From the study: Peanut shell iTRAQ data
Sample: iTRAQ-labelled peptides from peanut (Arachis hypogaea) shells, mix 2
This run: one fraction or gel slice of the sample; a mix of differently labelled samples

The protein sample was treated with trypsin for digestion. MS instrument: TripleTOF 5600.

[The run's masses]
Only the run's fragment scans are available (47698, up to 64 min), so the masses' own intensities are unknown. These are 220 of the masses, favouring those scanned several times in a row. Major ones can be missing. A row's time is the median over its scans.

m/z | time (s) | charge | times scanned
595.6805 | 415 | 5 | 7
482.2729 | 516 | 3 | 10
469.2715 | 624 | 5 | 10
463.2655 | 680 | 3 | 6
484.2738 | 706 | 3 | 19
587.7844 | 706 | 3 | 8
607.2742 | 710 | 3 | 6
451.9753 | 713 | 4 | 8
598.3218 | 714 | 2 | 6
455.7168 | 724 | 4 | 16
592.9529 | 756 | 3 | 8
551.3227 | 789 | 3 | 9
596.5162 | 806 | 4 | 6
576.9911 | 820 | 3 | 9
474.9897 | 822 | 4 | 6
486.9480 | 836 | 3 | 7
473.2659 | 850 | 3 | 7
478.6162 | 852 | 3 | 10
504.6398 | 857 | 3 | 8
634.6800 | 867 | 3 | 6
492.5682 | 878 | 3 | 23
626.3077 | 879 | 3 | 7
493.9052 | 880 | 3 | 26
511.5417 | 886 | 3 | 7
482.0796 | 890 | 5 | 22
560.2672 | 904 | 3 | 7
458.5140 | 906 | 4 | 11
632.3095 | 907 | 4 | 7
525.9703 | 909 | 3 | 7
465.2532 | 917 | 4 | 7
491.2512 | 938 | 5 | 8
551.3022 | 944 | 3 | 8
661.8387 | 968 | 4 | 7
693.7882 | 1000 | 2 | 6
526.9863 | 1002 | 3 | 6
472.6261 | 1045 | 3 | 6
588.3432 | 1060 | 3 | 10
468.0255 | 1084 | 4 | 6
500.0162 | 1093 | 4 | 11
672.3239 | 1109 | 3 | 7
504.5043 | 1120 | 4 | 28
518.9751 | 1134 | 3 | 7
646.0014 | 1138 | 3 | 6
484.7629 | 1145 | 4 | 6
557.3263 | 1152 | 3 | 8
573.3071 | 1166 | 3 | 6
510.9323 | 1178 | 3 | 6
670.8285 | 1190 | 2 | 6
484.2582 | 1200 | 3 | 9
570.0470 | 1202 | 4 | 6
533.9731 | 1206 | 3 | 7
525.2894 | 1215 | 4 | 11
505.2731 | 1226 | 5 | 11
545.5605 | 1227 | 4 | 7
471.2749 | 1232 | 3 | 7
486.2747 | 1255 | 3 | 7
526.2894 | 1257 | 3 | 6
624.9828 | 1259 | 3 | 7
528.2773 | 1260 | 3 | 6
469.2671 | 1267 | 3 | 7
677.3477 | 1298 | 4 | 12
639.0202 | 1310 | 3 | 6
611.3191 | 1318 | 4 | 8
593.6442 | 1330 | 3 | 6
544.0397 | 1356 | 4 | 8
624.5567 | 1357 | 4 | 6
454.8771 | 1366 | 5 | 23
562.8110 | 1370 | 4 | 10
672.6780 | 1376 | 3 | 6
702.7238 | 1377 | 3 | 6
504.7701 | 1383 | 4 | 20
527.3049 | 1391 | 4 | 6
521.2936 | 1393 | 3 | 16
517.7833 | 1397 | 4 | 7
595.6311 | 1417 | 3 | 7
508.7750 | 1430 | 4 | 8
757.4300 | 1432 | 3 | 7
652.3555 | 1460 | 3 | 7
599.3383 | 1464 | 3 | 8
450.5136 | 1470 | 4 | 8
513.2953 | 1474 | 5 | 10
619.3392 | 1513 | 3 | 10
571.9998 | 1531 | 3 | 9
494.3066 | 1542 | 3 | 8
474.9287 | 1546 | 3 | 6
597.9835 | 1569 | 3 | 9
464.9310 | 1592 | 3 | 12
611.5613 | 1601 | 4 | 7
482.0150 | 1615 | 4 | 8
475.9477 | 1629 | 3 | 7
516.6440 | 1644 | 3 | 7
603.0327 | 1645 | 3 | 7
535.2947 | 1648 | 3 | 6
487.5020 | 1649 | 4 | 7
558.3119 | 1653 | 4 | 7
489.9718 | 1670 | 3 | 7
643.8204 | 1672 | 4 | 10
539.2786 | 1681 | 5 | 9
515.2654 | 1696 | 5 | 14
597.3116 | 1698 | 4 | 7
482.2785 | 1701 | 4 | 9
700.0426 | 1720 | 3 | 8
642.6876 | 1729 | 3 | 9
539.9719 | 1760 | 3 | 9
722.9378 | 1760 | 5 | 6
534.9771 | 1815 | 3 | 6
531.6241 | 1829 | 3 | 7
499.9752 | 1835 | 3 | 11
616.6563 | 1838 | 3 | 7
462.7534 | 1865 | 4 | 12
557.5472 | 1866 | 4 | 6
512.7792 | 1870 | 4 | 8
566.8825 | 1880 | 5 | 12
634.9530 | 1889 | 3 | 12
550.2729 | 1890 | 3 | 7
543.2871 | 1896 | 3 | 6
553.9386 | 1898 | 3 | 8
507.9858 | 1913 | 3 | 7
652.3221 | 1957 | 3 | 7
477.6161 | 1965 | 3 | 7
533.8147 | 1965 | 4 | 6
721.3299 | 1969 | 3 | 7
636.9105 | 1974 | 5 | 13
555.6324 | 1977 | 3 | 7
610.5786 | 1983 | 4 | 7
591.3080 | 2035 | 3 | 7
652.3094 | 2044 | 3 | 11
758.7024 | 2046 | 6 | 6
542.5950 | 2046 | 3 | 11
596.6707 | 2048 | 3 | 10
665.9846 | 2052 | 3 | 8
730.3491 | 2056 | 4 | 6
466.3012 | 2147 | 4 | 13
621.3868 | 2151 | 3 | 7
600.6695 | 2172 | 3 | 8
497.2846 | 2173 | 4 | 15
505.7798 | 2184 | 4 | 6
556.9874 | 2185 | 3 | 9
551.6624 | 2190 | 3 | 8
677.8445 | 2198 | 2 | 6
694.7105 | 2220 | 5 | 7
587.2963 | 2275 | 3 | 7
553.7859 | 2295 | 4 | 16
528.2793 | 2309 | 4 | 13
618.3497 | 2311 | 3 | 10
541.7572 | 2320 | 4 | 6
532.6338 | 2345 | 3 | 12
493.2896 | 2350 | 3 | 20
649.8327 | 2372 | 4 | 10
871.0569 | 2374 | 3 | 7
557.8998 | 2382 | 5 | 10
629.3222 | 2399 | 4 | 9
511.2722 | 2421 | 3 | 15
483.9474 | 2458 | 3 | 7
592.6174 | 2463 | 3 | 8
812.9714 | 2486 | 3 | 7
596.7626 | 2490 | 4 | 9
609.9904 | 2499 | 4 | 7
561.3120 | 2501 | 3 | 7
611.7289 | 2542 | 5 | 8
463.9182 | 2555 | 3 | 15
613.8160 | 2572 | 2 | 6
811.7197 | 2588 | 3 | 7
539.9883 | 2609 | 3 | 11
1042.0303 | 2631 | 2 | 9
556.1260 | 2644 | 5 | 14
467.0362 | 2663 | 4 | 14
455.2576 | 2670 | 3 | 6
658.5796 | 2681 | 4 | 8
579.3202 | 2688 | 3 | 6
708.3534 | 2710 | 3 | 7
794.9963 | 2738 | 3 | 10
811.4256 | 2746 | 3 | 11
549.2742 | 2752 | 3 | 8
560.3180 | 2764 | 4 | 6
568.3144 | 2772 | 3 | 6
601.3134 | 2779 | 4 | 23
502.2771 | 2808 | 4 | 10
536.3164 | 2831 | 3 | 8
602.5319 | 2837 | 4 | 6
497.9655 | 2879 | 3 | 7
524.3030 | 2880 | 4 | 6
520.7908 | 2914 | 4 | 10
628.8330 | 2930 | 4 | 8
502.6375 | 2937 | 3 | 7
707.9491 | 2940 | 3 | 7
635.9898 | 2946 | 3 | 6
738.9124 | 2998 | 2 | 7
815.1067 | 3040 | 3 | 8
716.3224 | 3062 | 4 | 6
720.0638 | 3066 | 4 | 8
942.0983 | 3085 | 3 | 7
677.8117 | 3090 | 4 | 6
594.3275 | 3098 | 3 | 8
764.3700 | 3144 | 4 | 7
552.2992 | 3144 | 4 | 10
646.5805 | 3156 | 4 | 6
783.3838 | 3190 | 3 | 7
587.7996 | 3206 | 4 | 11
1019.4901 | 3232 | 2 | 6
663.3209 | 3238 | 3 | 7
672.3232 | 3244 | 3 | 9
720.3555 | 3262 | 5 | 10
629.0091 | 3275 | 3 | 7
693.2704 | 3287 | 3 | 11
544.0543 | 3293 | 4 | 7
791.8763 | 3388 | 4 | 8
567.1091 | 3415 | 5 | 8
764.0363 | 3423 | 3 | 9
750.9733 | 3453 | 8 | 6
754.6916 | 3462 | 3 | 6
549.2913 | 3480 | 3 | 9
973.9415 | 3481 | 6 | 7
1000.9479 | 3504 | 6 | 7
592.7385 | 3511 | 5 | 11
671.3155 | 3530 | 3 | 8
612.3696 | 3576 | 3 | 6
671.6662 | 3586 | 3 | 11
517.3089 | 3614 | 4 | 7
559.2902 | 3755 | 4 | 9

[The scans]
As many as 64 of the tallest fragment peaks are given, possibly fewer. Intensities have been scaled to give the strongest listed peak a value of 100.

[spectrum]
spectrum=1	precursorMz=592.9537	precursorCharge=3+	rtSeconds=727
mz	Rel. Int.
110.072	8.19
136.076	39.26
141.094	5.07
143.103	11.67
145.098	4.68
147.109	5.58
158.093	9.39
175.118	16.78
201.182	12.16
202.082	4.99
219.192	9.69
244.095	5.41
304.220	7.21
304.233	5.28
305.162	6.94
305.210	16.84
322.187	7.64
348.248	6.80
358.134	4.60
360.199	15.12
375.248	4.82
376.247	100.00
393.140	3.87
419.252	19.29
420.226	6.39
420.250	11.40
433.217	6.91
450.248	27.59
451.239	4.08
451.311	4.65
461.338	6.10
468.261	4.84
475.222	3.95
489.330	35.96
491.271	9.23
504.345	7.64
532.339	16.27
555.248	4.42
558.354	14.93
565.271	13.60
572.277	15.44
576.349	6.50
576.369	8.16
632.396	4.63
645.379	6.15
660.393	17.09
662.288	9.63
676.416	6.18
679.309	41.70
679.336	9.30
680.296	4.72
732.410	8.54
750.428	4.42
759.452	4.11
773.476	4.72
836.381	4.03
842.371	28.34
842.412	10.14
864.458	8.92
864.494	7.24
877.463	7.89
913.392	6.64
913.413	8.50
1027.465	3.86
Peak identities:
175.12 → y1
322.19 → y2
450.25 → y3
565.27 → y4
679.31 → y5
842.37 → y6
913.41 → y7
1027.47 → y8
376.25 → b1
489.33 → b2
576.37 → b3
750.43 → b5
864.46 → b6
158.09 → y1-NH3
305.16 → y2-NH3
433.22 → y3-NH3
662.29 → y5-NH3
558.35 → b3-H2O
645.38 → b4-H2O
732.41 → b5-H2O
348.25 → a1
461.34 → a2
202.08 → int SN
244.10 → int DQ
358.13 → int NDQ
393.14 → int YND
136.08 → imm. Y
305.21 → whole tag
Best hit: [+304.2054]-AISSSNAYNDQFR
ID confidence: 0.99
Protein: Uncharacterized protein (Ahy_A04g017076, A0A445D9V9)

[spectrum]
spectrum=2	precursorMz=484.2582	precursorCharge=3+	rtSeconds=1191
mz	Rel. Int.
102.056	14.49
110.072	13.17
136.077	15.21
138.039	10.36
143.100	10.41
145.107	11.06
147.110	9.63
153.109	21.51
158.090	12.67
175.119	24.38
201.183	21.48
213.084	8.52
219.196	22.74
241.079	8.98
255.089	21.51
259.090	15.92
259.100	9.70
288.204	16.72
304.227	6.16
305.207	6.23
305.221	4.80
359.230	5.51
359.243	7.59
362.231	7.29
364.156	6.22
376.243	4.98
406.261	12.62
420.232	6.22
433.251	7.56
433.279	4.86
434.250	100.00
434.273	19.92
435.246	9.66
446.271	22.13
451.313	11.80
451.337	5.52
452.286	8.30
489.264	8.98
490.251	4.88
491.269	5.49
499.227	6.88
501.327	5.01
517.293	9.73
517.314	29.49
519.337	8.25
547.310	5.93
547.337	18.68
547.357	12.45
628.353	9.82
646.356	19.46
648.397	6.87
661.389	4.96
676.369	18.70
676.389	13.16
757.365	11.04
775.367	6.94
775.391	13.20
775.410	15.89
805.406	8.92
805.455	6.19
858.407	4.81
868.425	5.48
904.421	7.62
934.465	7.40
Peak identities:
175.12 → y1
288.20 → y2
359.24 → y3
446.27 → y4
517.31 → y5
646.36 → y6
775.39 → y7
904.42 → y8
434.25 → b1
547.34 → b2
676.39 → b3
805.41 → b4
934.47 → b5
158.09 → y1-NH3
628.35 → y6-H2O
757.37 → y7-H2O
406.26 → a1
519.34 → a2
648.40 → a3
241.08 → int EE-H2O
259.09 → int EE
102.06 → imm. E
305.21 → whole tag
435.25 → b1 isotope
Best hit: [+304.2054]-EIEEEASALR
ID confidence: 0.99
Protein: RRM domain-containing protein (Ahy_A09g042954, A0A445BH67)

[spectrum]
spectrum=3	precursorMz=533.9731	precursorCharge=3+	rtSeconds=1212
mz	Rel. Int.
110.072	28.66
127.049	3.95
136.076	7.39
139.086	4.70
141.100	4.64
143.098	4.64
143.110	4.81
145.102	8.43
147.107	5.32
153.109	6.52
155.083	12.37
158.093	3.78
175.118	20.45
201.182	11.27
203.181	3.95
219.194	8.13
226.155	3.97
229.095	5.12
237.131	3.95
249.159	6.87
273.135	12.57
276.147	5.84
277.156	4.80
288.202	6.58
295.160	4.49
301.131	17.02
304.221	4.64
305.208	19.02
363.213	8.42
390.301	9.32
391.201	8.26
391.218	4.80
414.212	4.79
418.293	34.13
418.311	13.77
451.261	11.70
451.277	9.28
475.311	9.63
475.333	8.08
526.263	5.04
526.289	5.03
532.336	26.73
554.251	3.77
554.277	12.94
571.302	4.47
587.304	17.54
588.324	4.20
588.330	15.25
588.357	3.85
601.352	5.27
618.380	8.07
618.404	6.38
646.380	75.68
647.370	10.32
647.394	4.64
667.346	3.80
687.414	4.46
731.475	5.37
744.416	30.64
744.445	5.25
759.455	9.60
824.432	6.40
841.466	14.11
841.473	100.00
Peak identities:
175.12 → y1
288.20 → y2
451.26 → y3
588.32 → y4
744.42 → y6
841.47 → y7
418.29 → b1
475.31 → b2
532.34 → b3
646.38 → b4
759.46 → b5
158.09 → y1-NH3
571.30 → y4-NH3
824.43 → y7-NH3
526.29 → y9-NH3++
390.30 → a1
618.38 → a4
731.48 → a5
155.08 → int PG
229.10 → int GGN
237.13 → int VH
249.16 → int YI-CO
273.14 → int HY-CO
277.16 → int YI
301.13 → int HY
391.20 → int PGVH
414.21 → int HYI
554.28 → int PGVHY
667.35 → int PGVHYI
110.07 → imm. H
136.08 → imm. Y
305.21 → whole tag
647.39 → b4 isotope
Best hit: [+304.2054]-IGGNLPGVHYIR
ID confidence: 0.99
Protein: monodehydroascorbate reductase (NADH) (Ahy_A03g012685, A0A445DTX5)

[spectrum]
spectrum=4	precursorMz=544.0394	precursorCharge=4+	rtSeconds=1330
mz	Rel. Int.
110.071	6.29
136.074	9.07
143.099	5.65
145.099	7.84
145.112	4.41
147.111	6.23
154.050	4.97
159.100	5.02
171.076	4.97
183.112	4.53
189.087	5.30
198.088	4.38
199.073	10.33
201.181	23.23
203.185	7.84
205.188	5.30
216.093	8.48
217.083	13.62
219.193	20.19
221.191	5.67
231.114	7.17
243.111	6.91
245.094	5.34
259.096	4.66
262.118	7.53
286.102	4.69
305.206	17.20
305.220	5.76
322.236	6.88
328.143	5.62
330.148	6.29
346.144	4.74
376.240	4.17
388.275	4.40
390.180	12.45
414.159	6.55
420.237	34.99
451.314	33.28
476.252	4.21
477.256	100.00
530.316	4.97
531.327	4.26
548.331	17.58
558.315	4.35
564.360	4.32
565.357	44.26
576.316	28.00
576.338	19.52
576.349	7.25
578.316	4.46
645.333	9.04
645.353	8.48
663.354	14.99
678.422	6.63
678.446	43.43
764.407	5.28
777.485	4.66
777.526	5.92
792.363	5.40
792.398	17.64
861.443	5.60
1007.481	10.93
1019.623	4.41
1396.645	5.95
Peak identities:
451.31 → y1
565.36 → y2
678.45 → y3
777.53 → y4
1019.62 → y6
420.24 → b1
477.26 → b2
576.34 → b3
663.35 → b4
792.40 → b5
1007.48 → b7
1396.65 → b10
558.32 → b3-H2O
645.35 → b4-H2O
861.44 → b6-H2O
548.33 → a3
764.41 → a5
189.09 → int SE-CO
198.09 → int SQ-H2O
199.07 → int SE-H2O
216.09 → int SQ
217.08 → int SE
243.11 → int NQ
262.12 → int FN
390.18 → int QFN
305.21 → whole tag
Best hit: [+304.2054]-DGVSESQFNQVLNK[+304.2054]
ID confidence: 0.99
Protein: Protein argonaute (Ahy_A07g031552, A0A445C479)

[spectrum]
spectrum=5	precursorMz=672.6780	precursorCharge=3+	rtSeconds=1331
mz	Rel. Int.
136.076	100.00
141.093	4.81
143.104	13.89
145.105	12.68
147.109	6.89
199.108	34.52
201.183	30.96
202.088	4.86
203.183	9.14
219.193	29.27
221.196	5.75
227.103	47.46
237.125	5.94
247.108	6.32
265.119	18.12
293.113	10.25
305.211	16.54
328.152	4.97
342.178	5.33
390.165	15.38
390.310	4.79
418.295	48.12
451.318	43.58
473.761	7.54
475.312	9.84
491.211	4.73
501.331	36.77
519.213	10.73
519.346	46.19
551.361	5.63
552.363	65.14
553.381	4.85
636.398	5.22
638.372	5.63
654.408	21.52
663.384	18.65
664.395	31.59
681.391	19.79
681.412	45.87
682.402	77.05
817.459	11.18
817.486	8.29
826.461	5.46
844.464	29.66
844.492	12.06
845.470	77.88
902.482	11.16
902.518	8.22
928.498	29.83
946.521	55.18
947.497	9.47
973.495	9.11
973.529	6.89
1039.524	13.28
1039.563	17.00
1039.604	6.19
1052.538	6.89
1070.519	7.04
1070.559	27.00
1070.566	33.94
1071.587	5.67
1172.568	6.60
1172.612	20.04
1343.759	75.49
Peak identities:
451.32 → y1
552.36 → y2
681.41 → y3
844.46 → y4
973.53 → y5
1070.57 → y6
418.30 → b1
519.35 → b2
682.40 → b3
845.47 → b4
946.52 → b5
1172.61 → b7
663.38 → y3-H2O
826.46 → y4-H2O
1052.54 → y6-H2O
501.33 → b2-H2O
664.40 → b3-H2O
928.50 → b5-H2O
390.31 → a1
654.41 → a3
817.49 → a4
199.11 → int TP
227.10 → int PE
237.13 → int TY-CO
247.11 → int TY-H2O
265.12 → int TY
293.11 → int EY
328.15 → int TPE
390.17 → int PEY
491.21 → int YTPE
519.21 → int PEYE
136.08 → imm. Y
305.21 → whole tag
1071.59 → y6 isotope
Best hit: [+304.2054]-LTYYTPEYETK[+304.2054]
ID confidence: 0.99
Protein: Ribulose bisphosphate carboxylase large chain (Ahy_B02g059664, A0A445AH34)

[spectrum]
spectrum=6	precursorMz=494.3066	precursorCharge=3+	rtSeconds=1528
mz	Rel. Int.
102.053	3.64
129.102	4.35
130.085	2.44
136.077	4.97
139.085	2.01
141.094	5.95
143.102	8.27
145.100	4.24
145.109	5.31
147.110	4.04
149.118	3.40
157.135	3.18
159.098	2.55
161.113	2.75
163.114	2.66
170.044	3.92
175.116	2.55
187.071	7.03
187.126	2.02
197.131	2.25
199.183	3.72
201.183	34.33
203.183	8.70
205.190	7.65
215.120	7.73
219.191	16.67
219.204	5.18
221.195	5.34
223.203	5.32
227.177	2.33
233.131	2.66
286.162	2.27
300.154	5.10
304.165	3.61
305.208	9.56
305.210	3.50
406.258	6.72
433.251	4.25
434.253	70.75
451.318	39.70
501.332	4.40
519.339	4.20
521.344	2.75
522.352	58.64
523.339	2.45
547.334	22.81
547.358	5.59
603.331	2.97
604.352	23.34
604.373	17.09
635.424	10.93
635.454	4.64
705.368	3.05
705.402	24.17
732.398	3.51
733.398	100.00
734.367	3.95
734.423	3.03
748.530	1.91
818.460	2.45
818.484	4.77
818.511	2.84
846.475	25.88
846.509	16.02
Peak identities:
451.32 → y1
522.35 → y2
635.45 → y3
748.53 → y4
434.25 → b1
547.33 → b2
604.35 → b3
733.40 → b4
846.48 → b5
406.26 → a1
519.34 → a2
705.40 → a4
818.48 → a5
187.07 → int GE
199.18 → int LI-CO
227.18 → int LI
300.15 → int IGE
102.05 → imm. E
305.21 → whole tag
Best hit: [+304.2054]-EIGELIAK[+304.2054]
ID confidence: 0.99
Protein: Chaperonin CPN60-2 (Ahy_B09g098392, A0A444XRR7)

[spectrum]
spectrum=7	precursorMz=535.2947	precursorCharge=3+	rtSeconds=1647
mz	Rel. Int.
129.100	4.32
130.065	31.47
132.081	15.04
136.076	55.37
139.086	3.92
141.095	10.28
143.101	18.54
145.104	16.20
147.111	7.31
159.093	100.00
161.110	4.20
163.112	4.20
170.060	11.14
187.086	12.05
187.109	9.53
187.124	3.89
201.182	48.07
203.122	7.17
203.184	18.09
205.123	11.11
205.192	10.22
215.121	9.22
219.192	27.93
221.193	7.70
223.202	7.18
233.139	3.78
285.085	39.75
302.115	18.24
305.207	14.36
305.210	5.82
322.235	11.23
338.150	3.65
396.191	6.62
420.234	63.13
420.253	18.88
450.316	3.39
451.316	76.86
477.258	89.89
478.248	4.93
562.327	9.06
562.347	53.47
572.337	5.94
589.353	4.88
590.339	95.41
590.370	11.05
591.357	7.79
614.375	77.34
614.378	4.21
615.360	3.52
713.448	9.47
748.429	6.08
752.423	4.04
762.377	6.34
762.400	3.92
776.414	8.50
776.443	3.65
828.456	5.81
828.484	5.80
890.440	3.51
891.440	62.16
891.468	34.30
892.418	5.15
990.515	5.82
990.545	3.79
Peak identities:
451.32 → y1
614.38 → y2
713.45 → y3
828.48 → y4
420.23 → b1
477.26 → b2
590.34 → b3
776.41 → b4
891.44 → b5
990.52 → b6
572.34 → b3-H2O
562.35 → a3
748.43 → a4
302.12 → int WD
136.08 → imm. Y
159.09 → imm. W
305.21 → whole tag
Best hit: [+304.2054]-DGLWDVYK[+304.2054]
ID confidence: 0.99
Protein: Acetoacetyl-coenzyme A thiolase (ACAT, A0A0R4UZT6)

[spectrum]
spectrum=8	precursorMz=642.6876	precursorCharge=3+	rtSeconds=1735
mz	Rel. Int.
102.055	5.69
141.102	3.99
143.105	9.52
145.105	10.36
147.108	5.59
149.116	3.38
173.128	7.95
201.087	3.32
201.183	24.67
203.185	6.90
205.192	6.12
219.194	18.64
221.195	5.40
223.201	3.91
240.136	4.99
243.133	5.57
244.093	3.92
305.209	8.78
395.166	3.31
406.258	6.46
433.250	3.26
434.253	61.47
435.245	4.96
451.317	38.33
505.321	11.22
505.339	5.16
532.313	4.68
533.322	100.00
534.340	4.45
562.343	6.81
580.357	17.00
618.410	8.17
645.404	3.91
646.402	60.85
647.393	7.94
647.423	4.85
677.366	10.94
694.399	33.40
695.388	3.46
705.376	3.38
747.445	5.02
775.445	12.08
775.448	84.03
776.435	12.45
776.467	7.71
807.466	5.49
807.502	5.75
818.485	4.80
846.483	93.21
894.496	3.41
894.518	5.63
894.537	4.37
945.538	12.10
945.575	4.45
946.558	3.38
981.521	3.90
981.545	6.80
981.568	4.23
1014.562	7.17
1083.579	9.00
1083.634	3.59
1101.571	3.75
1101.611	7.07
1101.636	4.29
Peak identities:
451.32 → y1
580.36 → y2
694.40 → y3
894.52 → y5
981.55 → y6
434.25 → b1
533.32 → b2
646.40 → b3
775.45 → b4
846.48 → b5
945.54 → b6
562.34 → y2-H2O
677.37 → y3-NH3
1014.56 → b7-H2O
1101.61 → b8-H2O
406.26 → a1
505.32 → a2
618.41 → a3
747.45 → a4
818.49 → a5
201.09 → int EA
243.13 → int IE
244.09 → int NE
102.06 → imm. E
305.21 → whole tag
Best hit: [+304.2054]-EVIEAVSSINEK[+304.2054]
ID confidence: 0.99
Protein: Malic enzyme (Ahy_A05g023259, A0A445D2W2)

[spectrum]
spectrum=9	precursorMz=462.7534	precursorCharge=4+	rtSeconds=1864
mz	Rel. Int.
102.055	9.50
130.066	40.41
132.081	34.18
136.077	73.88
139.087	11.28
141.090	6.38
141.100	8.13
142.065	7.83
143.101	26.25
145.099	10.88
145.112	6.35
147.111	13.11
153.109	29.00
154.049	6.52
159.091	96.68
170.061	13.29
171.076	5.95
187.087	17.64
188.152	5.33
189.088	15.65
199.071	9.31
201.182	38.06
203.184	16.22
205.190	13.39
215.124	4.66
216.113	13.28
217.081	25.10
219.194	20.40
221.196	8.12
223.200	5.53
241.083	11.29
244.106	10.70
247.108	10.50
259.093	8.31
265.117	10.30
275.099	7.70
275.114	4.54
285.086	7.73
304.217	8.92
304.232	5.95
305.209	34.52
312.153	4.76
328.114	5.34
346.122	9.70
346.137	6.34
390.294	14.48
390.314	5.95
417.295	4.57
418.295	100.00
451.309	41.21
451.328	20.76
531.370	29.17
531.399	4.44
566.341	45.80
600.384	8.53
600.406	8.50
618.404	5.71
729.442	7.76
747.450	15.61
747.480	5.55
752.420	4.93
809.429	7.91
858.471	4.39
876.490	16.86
Peak identities:
451.31 → y1
566.34 → y2
752.42 → y3
809.43 → y4
418.30 → b1
531.37 → b2
618.40 → b3
747.45 → b4
876.49 → b5
600.41 → b3-H2O
729.44 → b4-H2O
858.47 → b5-H2O
390.29 → a1
189.09 → int SE-CO
199.07 → int SE-H2O
216.11 → int GW-CO
217.08 → int SE
241.08 → int EE-H2O
244.11 → int GW
259.09 → int EE
328.11 → int SEE-H2O
346.12 → int SEE
102.06 → imm. E
136.08 → imm. Y
159.09 → imm. W
305.21 → whole tag
Best hit: [+304.2054]-ILSEEYGWDK[+304.2054]
ID confidence: 0.99
Protein: Tr-type G domain-containing protein (Ahy_B08g091358, A0A444Y212)

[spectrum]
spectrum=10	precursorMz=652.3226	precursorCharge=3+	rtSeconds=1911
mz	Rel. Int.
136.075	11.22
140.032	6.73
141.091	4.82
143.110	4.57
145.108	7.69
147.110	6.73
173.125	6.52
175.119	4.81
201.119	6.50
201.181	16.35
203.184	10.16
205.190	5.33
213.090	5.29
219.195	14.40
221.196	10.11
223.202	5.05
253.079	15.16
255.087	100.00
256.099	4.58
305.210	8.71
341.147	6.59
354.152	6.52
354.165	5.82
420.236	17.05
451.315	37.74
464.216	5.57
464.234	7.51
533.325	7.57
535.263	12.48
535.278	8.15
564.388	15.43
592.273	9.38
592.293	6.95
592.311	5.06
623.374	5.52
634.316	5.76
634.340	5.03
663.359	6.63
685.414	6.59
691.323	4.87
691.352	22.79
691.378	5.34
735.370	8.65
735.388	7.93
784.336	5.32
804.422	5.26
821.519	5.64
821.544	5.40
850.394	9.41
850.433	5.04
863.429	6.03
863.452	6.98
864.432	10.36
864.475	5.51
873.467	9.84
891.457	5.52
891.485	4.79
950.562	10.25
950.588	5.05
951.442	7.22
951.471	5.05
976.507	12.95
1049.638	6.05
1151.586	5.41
Peak identities:
175.12 → y1
464.23 → y4
634.34 → y6
735.39 → y7
850.39 → y8
951.44 → y9
1151.59 → y11
420.24 → b1
535.26 → b2
592.29 → b3
691.35 → b4
804.42 → b5
891.49 → b6
873.47 → b6-H2O
663.36 → a4
305.21 → whole tag
Best hit: [+304.2054]-DN[+0.9840]GVISITDTGIGMTR
ID confidence: 0.99
Protein: Uncharacterized protein (Ahy_B07g088881, A0A444YFP3)

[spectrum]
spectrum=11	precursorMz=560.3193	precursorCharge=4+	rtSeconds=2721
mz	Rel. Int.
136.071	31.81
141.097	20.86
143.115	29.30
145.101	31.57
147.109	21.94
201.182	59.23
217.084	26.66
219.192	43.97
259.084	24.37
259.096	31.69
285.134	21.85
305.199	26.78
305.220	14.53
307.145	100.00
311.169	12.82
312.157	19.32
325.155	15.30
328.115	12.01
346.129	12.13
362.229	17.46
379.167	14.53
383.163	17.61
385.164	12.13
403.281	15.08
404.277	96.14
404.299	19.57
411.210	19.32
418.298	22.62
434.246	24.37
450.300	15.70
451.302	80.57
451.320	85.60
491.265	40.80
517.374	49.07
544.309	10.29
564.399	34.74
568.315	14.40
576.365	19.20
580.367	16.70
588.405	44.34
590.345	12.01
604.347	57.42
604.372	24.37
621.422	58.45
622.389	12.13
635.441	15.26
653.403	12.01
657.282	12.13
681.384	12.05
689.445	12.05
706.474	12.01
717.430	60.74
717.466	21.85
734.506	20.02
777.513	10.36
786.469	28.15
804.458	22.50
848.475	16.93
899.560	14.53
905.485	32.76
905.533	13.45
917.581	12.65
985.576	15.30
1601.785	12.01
Peak identities:
451.32 → y1
564.40 → y2
621.42 → y3
734.51 → y4
404.28 → b1
517.37 → b2
588.41 → b3
717.43 → b4
804.46 → b5
917.58 → b6
717.47 → y4-NH3
786.47 → b5-H2O
899.56 → b6-H2O
689.45 → a4
328.12 → int SEE-H2O
346.13 → int SEE
Best hit: [+304.2054]-VIAESLSEEEIIGLK[+304.2054]
ID confidence: 0.99
Protein: non-specific serine/threonine protein kinase (Ahy_A05g024677, A0A445D743)

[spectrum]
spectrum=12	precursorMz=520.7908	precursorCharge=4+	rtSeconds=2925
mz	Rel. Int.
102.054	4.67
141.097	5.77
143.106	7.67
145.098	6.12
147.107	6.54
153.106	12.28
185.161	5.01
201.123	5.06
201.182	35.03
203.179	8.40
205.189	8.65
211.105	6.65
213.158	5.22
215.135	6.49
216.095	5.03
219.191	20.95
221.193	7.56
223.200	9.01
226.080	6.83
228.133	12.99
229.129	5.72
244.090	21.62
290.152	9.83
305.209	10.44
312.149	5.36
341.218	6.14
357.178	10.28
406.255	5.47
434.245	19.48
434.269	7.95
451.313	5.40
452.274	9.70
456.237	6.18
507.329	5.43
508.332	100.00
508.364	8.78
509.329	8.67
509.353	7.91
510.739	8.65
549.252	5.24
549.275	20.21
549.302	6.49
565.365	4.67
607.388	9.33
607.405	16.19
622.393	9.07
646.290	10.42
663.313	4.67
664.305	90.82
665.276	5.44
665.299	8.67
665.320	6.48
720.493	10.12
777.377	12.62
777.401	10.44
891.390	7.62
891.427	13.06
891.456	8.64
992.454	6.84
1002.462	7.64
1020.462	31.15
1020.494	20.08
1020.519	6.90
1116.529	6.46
Peak identities:
451.31 → y1
508.33 → y2
607.41 → y3
720.49 → y4
434.25 → b1
549.28 → b2
664.31 → b3
777.40 → b4
891.43 → b5
1020.49 → b6
646.29 → b3-H2O
1002.46 → b6-H2O
1116.53 → b7-NH3
406.26 → a1
185.16 → int IV-CO
213.16 → int IV
216.10 → int NE-CO
226.08 → int NE-H2O
228.13 → int LN
244.09 → int NE
341.22 → int IVQ
357.18 → int LNE
456.24 → int NEIV
102.05 → imm. E
305.21 → whole tag
509.33 → y2 isotope
665.30 → b3 isotope
665.32 → b3 isotope
Best hit: [+304.2054]-EDDLNEIVQLVGK[+304.2054]
ID confidence: 0.99
Protein: V-type proton ATPase catalytic subunit A (Ahy_A04g021649, A0A445DLJ6)

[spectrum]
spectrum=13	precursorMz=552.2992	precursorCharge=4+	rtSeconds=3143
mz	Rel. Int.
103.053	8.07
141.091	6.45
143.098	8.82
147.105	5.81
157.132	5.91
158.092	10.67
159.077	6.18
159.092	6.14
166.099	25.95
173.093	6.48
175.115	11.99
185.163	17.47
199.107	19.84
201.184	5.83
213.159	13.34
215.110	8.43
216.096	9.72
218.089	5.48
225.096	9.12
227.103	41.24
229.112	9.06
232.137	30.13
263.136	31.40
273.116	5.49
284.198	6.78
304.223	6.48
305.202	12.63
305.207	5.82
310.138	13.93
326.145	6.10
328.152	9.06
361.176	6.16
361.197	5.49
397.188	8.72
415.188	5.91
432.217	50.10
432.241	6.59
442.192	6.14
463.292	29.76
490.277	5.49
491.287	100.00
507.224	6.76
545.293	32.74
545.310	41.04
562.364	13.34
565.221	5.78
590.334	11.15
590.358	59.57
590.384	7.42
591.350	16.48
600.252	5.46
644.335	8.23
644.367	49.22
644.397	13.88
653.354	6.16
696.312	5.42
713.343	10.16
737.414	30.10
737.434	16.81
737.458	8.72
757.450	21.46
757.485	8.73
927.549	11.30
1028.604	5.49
Peak identities:
175.12 → y1
232.14 → y2
361.18 → y3
432.22 → y4
545.31 → y5
644.37 → y6
757.45 → y7
927.55 → y9
1028.60 → y10
491.29 → b1
590.36 → b2
737.43 → b3
158.09 → y1-NH3
215.11 → y2-NH3
415.19 → y4-NH3
463.29 → a1
562.36 → a2
159.08 → int TG
185.16 → int IV-CO
199.11 → int PE-CO
213.16 → int IV
216.10 → int TN
227.10 → int PE
273.12 → int NTG
284.20 → int GII
310.14 → int PET-H2O
328.15 → int PET
442.19 → int PETN
600.25 → int PETNTG
159.09 → imm. W
305.21 → whole tag
Best hit: [+304.2054]-WVFPETNTGIIVLAEGR
ID confidence: 0.99
Protein: Adenosylhomocysteinase (Ahy_B03g061767, A0A444ZRU7)

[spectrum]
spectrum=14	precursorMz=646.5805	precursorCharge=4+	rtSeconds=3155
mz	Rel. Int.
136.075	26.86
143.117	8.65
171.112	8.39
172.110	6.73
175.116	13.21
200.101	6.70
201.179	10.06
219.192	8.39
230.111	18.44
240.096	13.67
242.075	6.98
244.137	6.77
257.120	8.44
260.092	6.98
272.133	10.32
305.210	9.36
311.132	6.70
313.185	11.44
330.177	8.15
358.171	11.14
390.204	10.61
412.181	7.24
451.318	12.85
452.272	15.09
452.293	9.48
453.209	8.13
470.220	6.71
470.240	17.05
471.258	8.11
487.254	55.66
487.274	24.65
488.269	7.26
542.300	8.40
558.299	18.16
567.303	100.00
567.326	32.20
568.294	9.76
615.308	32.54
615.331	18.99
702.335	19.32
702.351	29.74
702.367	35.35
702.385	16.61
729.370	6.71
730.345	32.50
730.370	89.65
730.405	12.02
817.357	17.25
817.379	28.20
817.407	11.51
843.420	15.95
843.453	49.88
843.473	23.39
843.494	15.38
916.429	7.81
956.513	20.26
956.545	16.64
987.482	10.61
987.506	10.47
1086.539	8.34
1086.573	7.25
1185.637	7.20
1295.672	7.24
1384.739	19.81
Peak identities:
175.12 → y1
390.20 → y3
487.25 → y4
244.14 → y4++
558.30 → y5
615.33 → y6
702.35 → y7
817.38 → y8
916.43 → y9
987.48 → y10
1086.54 → y11
452.27 → b1
567.30 → b2
730.37 → b3
843.45 → b4
956.55 → b5
1185.64 → b7
1384.74 → b9
272.13 → y2-NH3
470.24 → y4-NH3
1295.67 → b8-H2O
702.39 → a3
143.12 → int VA-CO
171.11 → int VA
172.11 → int QA-CO
200.10 → int QA
230.11 → int TQ
257.12 → int QQ
313.19 → int QAL
358.17 → int TQQ
471.26 → int LTQQ
136.08 → imm. Y
305.21 → whole tag
Best hit: [+304.2054]-FDYILTQQALVAVDSGAPTNR
ID confidence: 0.99
Protein: a variant or close relative of Ketol-acid reductoisomerase, chloroplastic (Ahy_B02g057799, A0A445ADB6)

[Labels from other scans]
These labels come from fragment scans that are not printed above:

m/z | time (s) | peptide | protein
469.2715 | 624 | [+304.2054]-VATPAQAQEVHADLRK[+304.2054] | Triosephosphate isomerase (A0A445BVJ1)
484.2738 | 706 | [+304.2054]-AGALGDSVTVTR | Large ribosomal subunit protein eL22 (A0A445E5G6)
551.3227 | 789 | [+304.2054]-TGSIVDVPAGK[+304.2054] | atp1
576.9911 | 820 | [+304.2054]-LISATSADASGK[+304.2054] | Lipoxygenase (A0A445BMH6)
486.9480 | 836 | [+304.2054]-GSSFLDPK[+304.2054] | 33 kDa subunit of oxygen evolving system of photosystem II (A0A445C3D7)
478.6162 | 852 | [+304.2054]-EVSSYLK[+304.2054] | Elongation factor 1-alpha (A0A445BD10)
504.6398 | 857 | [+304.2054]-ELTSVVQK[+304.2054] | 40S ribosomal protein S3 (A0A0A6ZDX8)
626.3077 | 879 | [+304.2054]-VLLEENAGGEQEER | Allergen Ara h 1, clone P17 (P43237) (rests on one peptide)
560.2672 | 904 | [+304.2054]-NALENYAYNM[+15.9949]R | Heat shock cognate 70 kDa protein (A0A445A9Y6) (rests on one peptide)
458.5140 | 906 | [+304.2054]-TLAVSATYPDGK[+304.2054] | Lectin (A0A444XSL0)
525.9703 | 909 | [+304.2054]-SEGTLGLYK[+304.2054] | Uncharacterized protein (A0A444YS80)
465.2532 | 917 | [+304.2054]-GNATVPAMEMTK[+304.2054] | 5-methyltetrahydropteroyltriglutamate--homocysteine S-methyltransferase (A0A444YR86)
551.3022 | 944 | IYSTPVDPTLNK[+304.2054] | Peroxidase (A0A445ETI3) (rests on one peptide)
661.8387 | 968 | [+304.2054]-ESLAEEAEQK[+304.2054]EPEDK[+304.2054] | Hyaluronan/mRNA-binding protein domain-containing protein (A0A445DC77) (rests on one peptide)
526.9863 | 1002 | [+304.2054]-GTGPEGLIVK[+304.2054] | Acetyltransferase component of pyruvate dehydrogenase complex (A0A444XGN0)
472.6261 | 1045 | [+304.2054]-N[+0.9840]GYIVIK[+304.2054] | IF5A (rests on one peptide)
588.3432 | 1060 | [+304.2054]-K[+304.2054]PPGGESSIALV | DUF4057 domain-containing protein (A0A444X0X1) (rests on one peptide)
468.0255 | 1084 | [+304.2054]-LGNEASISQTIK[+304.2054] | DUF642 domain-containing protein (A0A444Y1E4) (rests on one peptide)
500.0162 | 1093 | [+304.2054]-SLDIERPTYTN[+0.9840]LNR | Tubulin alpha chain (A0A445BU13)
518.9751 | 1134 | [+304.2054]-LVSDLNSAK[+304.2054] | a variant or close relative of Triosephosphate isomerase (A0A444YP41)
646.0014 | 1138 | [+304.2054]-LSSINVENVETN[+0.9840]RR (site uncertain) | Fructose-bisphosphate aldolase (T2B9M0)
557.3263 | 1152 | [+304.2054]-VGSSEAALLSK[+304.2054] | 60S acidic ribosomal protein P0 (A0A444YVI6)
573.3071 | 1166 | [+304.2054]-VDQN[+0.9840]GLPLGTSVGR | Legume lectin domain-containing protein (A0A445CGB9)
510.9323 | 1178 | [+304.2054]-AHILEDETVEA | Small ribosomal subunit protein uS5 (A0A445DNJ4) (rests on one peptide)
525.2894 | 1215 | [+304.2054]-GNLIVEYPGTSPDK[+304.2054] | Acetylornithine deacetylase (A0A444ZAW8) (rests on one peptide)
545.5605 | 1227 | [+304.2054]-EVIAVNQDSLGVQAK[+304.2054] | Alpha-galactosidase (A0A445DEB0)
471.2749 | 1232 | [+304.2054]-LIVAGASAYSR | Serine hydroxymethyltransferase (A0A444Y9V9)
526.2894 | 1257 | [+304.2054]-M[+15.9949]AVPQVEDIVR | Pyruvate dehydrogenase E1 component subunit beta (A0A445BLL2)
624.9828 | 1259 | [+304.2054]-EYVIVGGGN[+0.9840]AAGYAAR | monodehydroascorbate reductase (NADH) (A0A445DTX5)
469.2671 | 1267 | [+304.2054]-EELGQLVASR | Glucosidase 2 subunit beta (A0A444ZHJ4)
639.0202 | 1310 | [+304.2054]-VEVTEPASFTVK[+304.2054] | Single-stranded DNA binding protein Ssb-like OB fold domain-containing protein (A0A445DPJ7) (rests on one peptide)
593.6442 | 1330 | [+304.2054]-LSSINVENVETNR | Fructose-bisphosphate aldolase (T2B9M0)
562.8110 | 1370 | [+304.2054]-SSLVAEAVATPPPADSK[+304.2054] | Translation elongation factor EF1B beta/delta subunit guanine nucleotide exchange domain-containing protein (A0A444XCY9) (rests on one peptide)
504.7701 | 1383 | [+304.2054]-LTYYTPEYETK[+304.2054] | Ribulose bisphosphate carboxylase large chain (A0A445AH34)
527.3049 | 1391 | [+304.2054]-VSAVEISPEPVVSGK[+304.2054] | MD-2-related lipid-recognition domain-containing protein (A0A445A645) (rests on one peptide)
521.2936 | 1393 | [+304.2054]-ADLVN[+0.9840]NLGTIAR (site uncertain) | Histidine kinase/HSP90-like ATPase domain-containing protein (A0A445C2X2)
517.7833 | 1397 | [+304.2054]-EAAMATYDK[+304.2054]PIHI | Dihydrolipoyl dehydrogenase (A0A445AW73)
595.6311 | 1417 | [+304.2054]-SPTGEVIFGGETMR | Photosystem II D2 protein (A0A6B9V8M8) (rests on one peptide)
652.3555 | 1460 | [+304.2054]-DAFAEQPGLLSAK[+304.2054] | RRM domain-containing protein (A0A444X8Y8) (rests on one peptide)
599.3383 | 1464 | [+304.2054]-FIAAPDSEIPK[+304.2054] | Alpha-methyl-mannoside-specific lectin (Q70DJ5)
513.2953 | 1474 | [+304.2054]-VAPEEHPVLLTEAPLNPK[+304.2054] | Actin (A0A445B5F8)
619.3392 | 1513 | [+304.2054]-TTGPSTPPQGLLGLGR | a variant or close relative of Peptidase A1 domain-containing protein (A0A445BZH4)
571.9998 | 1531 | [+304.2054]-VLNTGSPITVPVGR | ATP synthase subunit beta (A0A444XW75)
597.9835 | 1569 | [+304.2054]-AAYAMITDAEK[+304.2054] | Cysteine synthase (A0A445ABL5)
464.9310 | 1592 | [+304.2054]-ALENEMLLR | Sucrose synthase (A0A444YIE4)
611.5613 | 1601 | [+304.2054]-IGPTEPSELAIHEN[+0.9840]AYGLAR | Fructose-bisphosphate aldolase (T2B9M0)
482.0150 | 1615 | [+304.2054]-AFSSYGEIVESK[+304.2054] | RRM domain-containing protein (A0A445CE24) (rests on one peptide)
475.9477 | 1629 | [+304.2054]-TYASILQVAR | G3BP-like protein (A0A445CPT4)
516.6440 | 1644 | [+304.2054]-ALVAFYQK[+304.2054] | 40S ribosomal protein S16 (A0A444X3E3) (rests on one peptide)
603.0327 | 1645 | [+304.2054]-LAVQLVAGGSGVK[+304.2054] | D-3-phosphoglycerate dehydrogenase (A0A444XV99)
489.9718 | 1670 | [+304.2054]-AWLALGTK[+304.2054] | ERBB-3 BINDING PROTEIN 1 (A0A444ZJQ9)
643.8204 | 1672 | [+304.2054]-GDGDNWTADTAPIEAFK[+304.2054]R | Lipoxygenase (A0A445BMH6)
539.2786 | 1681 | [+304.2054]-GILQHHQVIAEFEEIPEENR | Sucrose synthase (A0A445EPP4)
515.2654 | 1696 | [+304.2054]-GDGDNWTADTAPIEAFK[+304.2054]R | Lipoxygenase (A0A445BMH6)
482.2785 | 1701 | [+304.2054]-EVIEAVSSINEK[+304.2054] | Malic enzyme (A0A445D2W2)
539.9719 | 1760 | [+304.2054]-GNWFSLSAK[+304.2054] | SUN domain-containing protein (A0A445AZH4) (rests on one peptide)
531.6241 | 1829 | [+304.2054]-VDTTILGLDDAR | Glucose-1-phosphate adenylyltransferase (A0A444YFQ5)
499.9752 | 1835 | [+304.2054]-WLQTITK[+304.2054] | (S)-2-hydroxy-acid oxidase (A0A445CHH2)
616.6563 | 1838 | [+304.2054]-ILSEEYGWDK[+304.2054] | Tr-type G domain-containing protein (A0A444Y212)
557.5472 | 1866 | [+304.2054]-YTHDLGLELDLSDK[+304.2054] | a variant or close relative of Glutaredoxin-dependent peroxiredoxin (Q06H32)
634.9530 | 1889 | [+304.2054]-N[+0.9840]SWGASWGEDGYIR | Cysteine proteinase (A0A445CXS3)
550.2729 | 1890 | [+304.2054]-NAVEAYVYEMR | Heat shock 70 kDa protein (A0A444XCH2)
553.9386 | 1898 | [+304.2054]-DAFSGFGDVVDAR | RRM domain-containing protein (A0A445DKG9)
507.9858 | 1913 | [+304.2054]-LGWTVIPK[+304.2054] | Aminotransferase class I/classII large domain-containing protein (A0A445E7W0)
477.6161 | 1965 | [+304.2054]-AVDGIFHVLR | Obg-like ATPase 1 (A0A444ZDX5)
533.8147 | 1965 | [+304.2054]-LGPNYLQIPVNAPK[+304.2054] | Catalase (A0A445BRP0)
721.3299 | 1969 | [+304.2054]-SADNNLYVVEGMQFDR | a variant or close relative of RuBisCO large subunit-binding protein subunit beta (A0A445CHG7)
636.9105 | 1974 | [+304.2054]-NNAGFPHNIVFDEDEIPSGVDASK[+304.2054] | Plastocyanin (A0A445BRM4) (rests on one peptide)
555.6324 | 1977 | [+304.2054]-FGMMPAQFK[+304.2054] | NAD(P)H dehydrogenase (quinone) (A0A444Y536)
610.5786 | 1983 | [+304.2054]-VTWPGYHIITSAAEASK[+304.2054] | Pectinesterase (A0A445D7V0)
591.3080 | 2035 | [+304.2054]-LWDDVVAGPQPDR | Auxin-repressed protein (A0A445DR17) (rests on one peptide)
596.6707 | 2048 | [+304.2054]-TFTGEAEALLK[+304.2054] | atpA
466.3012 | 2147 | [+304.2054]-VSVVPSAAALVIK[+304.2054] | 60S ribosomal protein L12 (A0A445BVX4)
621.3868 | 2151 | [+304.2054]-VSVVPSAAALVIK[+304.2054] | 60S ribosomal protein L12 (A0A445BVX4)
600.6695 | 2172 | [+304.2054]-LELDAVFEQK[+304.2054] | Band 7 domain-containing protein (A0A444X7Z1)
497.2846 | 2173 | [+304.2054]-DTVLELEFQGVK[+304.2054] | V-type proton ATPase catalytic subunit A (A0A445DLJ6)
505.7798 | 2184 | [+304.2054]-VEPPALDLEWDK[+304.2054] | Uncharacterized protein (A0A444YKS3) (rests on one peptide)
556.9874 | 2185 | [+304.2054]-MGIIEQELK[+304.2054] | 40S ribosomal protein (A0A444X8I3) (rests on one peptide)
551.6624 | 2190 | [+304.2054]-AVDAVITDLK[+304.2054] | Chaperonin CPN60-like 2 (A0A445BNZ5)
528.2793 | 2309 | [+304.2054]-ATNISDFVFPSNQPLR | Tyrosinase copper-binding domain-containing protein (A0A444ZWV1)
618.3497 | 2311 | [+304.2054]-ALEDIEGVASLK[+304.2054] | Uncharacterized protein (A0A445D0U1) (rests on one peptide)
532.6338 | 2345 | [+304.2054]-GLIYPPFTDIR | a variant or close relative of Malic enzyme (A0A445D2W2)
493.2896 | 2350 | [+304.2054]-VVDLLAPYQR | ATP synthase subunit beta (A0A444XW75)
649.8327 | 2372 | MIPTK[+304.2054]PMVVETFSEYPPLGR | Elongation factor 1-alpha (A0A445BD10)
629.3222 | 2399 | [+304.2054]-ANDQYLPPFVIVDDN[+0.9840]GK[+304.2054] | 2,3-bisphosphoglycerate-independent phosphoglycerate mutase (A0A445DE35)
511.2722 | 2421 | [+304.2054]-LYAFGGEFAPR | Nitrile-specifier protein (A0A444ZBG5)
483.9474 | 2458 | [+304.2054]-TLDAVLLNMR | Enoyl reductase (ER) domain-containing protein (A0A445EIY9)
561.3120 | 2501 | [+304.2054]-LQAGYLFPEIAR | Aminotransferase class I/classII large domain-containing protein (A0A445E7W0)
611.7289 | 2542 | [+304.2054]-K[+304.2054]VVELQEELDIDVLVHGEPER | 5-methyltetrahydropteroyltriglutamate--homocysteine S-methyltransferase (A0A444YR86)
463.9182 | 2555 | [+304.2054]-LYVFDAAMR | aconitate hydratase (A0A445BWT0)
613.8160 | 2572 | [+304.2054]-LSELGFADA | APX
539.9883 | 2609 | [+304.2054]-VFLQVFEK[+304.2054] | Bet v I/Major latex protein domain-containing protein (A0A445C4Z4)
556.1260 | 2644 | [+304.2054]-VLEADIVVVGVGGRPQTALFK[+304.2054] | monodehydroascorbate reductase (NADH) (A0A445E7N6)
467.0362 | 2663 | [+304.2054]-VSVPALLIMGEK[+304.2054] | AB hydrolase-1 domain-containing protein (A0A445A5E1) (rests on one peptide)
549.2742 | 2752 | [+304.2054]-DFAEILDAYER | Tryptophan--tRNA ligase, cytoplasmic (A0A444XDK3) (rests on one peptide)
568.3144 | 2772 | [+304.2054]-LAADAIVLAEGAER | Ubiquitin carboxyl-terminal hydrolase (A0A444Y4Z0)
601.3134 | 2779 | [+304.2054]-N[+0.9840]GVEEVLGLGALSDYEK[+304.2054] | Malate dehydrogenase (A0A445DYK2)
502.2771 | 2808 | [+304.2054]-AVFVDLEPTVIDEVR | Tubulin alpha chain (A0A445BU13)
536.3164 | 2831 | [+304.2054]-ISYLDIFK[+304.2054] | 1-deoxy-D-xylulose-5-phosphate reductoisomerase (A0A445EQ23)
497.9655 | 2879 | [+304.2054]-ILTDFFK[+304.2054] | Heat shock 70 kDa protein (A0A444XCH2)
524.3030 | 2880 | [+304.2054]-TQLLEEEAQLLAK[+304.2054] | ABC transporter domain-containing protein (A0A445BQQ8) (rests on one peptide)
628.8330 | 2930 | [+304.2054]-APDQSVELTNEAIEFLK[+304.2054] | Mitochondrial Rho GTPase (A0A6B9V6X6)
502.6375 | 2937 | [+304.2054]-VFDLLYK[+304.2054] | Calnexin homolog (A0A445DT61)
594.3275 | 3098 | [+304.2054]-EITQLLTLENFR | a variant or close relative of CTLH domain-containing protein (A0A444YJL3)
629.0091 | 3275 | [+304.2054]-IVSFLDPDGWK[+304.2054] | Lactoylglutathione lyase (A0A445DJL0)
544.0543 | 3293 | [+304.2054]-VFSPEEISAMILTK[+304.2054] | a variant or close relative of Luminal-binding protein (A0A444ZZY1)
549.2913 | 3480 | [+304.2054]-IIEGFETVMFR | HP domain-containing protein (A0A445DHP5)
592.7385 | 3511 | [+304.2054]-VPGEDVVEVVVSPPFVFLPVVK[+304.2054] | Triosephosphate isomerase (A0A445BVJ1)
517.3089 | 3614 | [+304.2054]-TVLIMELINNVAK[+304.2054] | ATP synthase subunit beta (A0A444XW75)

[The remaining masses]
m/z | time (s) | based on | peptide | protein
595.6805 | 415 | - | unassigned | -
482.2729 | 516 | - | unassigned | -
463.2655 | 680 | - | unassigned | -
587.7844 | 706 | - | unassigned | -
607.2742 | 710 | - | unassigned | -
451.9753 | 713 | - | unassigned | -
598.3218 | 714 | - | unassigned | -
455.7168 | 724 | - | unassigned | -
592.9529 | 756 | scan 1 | [+304.2054]-AISSSNAYNDQFR | Uncharacterized protein (A0A445D9V9)
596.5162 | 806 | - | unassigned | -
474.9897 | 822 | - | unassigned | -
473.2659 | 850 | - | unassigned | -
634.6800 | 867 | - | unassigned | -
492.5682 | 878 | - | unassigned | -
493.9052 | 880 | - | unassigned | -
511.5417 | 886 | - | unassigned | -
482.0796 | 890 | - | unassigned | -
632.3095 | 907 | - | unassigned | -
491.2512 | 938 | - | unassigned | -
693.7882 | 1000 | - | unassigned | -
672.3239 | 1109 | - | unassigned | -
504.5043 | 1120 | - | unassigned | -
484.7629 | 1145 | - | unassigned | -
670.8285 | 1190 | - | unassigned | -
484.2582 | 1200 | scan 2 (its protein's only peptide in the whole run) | [+304.2054]-EIEEEASALR | RRM domain-containing protein (A0A445BH67) (rests on one peptide)
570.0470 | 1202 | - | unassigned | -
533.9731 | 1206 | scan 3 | [+304.2054]-IGGNLPGVHYIR | monodehydroascorbate reductase (NADH) (A0A445DTX5)
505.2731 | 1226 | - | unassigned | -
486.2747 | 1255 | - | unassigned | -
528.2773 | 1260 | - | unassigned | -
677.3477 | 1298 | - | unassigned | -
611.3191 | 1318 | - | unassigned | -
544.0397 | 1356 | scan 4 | [+304.2054]-DGVSESQFNQVLNK[+304.2054] | Protein argonaute (A0A445C479)
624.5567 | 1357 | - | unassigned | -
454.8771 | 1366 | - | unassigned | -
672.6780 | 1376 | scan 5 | [+304.2054]-LTYYTPEYETK[+304.2054] | Ribulose bisphosphate carboxylase large chain (A0A445AH34)
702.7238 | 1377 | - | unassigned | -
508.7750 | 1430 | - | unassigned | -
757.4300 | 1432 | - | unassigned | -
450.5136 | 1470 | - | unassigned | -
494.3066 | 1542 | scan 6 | [+304.2054]-EIGELIAK[+304.2054] | Chaperonin CPN60-2 (A0A444XRR7)
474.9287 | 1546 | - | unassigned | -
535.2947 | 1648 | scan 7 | [+304.2054]-DGLWDVYK[+304.2054] | ACAT
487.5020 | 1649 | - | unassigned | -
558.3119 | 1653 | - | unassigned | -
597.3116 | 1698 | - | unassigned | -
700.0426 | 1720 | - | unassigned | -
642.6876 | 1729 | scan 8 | [+304.2054]-EVIEAVSSINEK[+304.2054] | Malic enzyme (A0A445D2W2)
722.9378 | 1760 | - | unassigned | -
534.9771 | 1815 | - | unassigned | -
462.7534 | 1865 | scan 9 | [+304.2054]-ILSEEYGWDK[+304.2054] | Tr-type G domain-containing protein (A0A444Y212)
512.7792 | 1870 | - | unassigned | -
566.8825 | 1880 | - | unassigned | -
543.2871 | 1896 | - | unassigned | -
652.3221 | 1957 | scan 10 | [+304.2054]-DN[+0.9840]GVISITDTGIGMTR | Uncharacterized protein (A0A444YFP3)
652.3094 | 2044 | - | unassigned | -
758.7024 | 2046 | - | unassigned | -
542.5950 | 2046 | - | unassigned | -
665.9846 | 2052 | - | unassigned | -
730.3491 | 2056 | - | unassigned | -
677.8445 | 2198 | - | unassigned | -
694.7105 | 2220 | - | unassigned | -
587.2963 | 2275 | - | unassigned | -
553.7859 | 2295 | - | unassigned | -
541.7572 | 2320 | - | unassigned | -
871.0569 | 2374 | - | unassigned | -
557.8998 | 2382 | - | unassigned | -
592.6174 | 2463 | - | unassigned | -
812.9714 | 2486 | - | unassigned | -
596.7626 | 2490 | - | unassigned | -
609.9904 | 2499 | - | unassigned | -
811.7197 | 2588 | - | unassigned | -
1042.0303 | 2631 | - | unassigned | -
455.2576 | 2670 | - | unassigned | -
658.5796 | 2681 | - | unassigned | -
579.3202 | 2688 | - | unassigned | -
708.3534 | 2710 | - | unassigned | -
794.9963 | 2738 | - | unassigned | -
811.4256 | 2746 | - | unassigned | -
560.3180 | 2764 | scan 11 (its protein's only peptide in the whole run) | [+304.2054]-VIAESLSEEEIIGLK[+304.2054] | non-specific serine/threonine protein kinase (A0A445D743) (rests on one peptide)
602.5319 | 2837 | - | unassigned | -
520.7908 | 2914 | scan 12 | [+304.2054]-EDDLNEIVQLVGK[+304.2054] | V-type proton ATPase catalytic subunit A (A0A445DLJ6)
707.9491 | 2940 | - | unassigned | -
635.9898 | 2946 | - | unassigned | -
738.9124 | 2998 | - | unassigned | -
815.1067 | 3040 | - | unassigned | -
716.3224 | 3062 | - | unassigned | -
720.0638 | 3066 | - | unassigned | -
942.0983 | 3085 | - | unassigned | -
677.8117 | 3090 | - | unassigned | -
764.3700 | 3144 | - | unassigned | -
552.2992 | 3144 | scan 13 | [+304.2054]-WVFPETNTGIIVLAEGR | Adenosylhomocysteinase (A0A444ZRU7)
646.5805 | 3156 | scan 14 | [+304.2054]-FDYILTQQALVAVDSGAPTNR | a variant or close relative of Ketol-acid reductoisomerase, chloroplastic (A0A445ADB6)
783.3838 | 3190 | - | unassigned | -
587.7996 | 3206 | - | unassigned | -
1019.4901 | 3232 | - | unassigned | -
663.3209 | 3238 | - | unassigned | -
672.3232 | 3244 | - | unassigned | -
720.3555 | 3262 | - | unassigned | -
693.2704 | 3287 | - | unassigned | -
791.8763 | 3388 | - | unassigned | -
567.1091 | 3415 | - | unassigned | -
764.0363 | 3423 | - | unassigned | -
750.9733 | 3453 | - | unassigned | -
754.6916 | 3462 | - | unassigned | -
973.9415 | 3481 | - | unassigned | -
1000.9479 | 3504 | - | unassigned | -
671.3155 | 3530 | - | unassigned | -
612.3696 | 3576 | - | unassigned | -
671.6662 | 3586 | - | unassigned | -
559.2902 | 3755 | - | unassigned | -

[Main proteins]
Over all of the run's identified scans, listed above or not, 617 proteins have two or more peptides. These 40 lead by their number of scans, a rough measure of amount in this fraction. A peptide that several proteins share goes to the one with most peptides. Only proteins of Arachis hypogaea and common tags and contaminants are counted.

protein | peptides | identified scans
Legume lectin domain-containing protein (Ahy_A09g041451, A0A445BCT0) | 10 | 134
Lipoxygenase (Ahy_A09g045482, A0A445BMH6) | 18 | 101
Elongation factor 1-alpha (Ahy_A09g041498, A0A445BD10) | 8 | 100
ATP synthase subunit beta (Ahy_B09g099922, A0A444XW75) | 14 | 76
Legume lectin domain-containing protein (Ahy_A09g041438, A0A445BCR7) | 7 | 73
5-methyltetrahydropteroyltriglutamate--homocysteine S-methyltransferase (Ahy_B06g084100, A0A444YR86) | 14 | 66
V-type proton ATPase catalytic subunit A (Ahy_A04g021649, A0A445DLJ6) | 8 | 65
Alpha-methyl-mannoside-specific lectin (Q70DJ5) | 7 | 64
Ribulose bisphosphate carboxylase large chain (Ahy_B02g059664, A0A445AH34) | 6 | 48
Glutaredoxin-dependent peroxiredoxin (Ahy_B05g074802, Q06H32) | 3 | 43
Triosephosphate isomerase (Ahy_A08g039181, A0A445BVJ1) | 6 | 42
Cysteine proteinase (Ahy_A06g030910, A0A445CXS3) | 7 | 41
Tubulin alpha chain (Ahy_A07g033303, A0A445BU13) | 7 | 41
Lectin (Ahy_B09g098987, A0A444XSL0) | 7 | 39
Adenosylhomocysteinase (Ahy_B03g061767, A0A444ZRU7) | 6 | 39
Malic enzyme (Ahy_A05g023259, A0A445D2W2) | 8 | 38
Actin (Ahy_A10g048551, A0A445B5F8) | 8 | 35
Tyrosinase copper-binding domain-containing protein (Ahy_B03g063277, A0A444ZWV1) | 6 | 33
Malate dehydrogenase (Ahy_A03g014799, A0A445DYK2) | 5 | 33
Histidine kinase/HSP90-like ATPase domain-containing protein (Ahy_A07g031110, A0A445C2X2) | 8 | 32
Catalase (Ahy_A08g037744, A0A445BRP0) | 8 | 32
60S ribosomal protein L12 (Ahy_A08g039308, A0A445BVX4) | 3 | 32
Phosphoglycerate kinase (Ahy_A07g035836, A0A445CEI5) | 8 | 31
2,3-bisphosphoglycerate-independent phosphoglycerate mutase (Ahy_A04g018609, A0A445DE35) | 5 | 31
D-3-phosphoglycerate dehydrogenase (Ahy_B09g099960, A0A444XV99) | 7 | 30
Phosphoglycerate kinase (Ahy_B08g090732, A0A444Y0J8) | 7 | 30
monodehydroascorbate reductase (NADH) (Ahy_A02g005596, A0A445E7N6) | 6 | 30
aconitate hydratase (Ahy_A08g039624, A0A445BWT0) | 4 | 30
Tr-type G domain-containing protein (Ahy_B08g091358, A0A444Y212) | 4 | 30
Heat shock 70 kDa protein (Ahy_B09g094800, A0A444XCH2) | 6 | 29
RNA helicase (Ahy_B09g095296, A0A444XDG9) | 5 | 27
Fructose-bisphosphate aldolase (Ahy_A07g032979, T2B9M0) | 7 | 26
Luminal-binding protein (Ahy_B03g064609, A0A444ZZY1) | 5 | 26
Sucrose synthase (Ahy_B06g080596, A0A444YIE4) | 3 | 26
Protein disulfide-isomerase (Ahy_A07g033739, A0A445C9Y8) | 8 | 25
Large ribosomal subunit protein eL22 (Ahy_A02g005028, A0A445E5G6) | 2 | 25
Sucrose synthase (Ahy_A01g001757, A0A445EPP4) | 8 | 24
Formate dehydrogenase, mitochondrial (Ahy_A05g022553, A0A444Z225) | 5 | 24
Chaperonin CPN60-2 (Ahy_B09g098392, A0A444XRR7) | 9 | 23
oligopeptidase A (Ahy_A03g011221, A0A445DQ26) | 6 | 23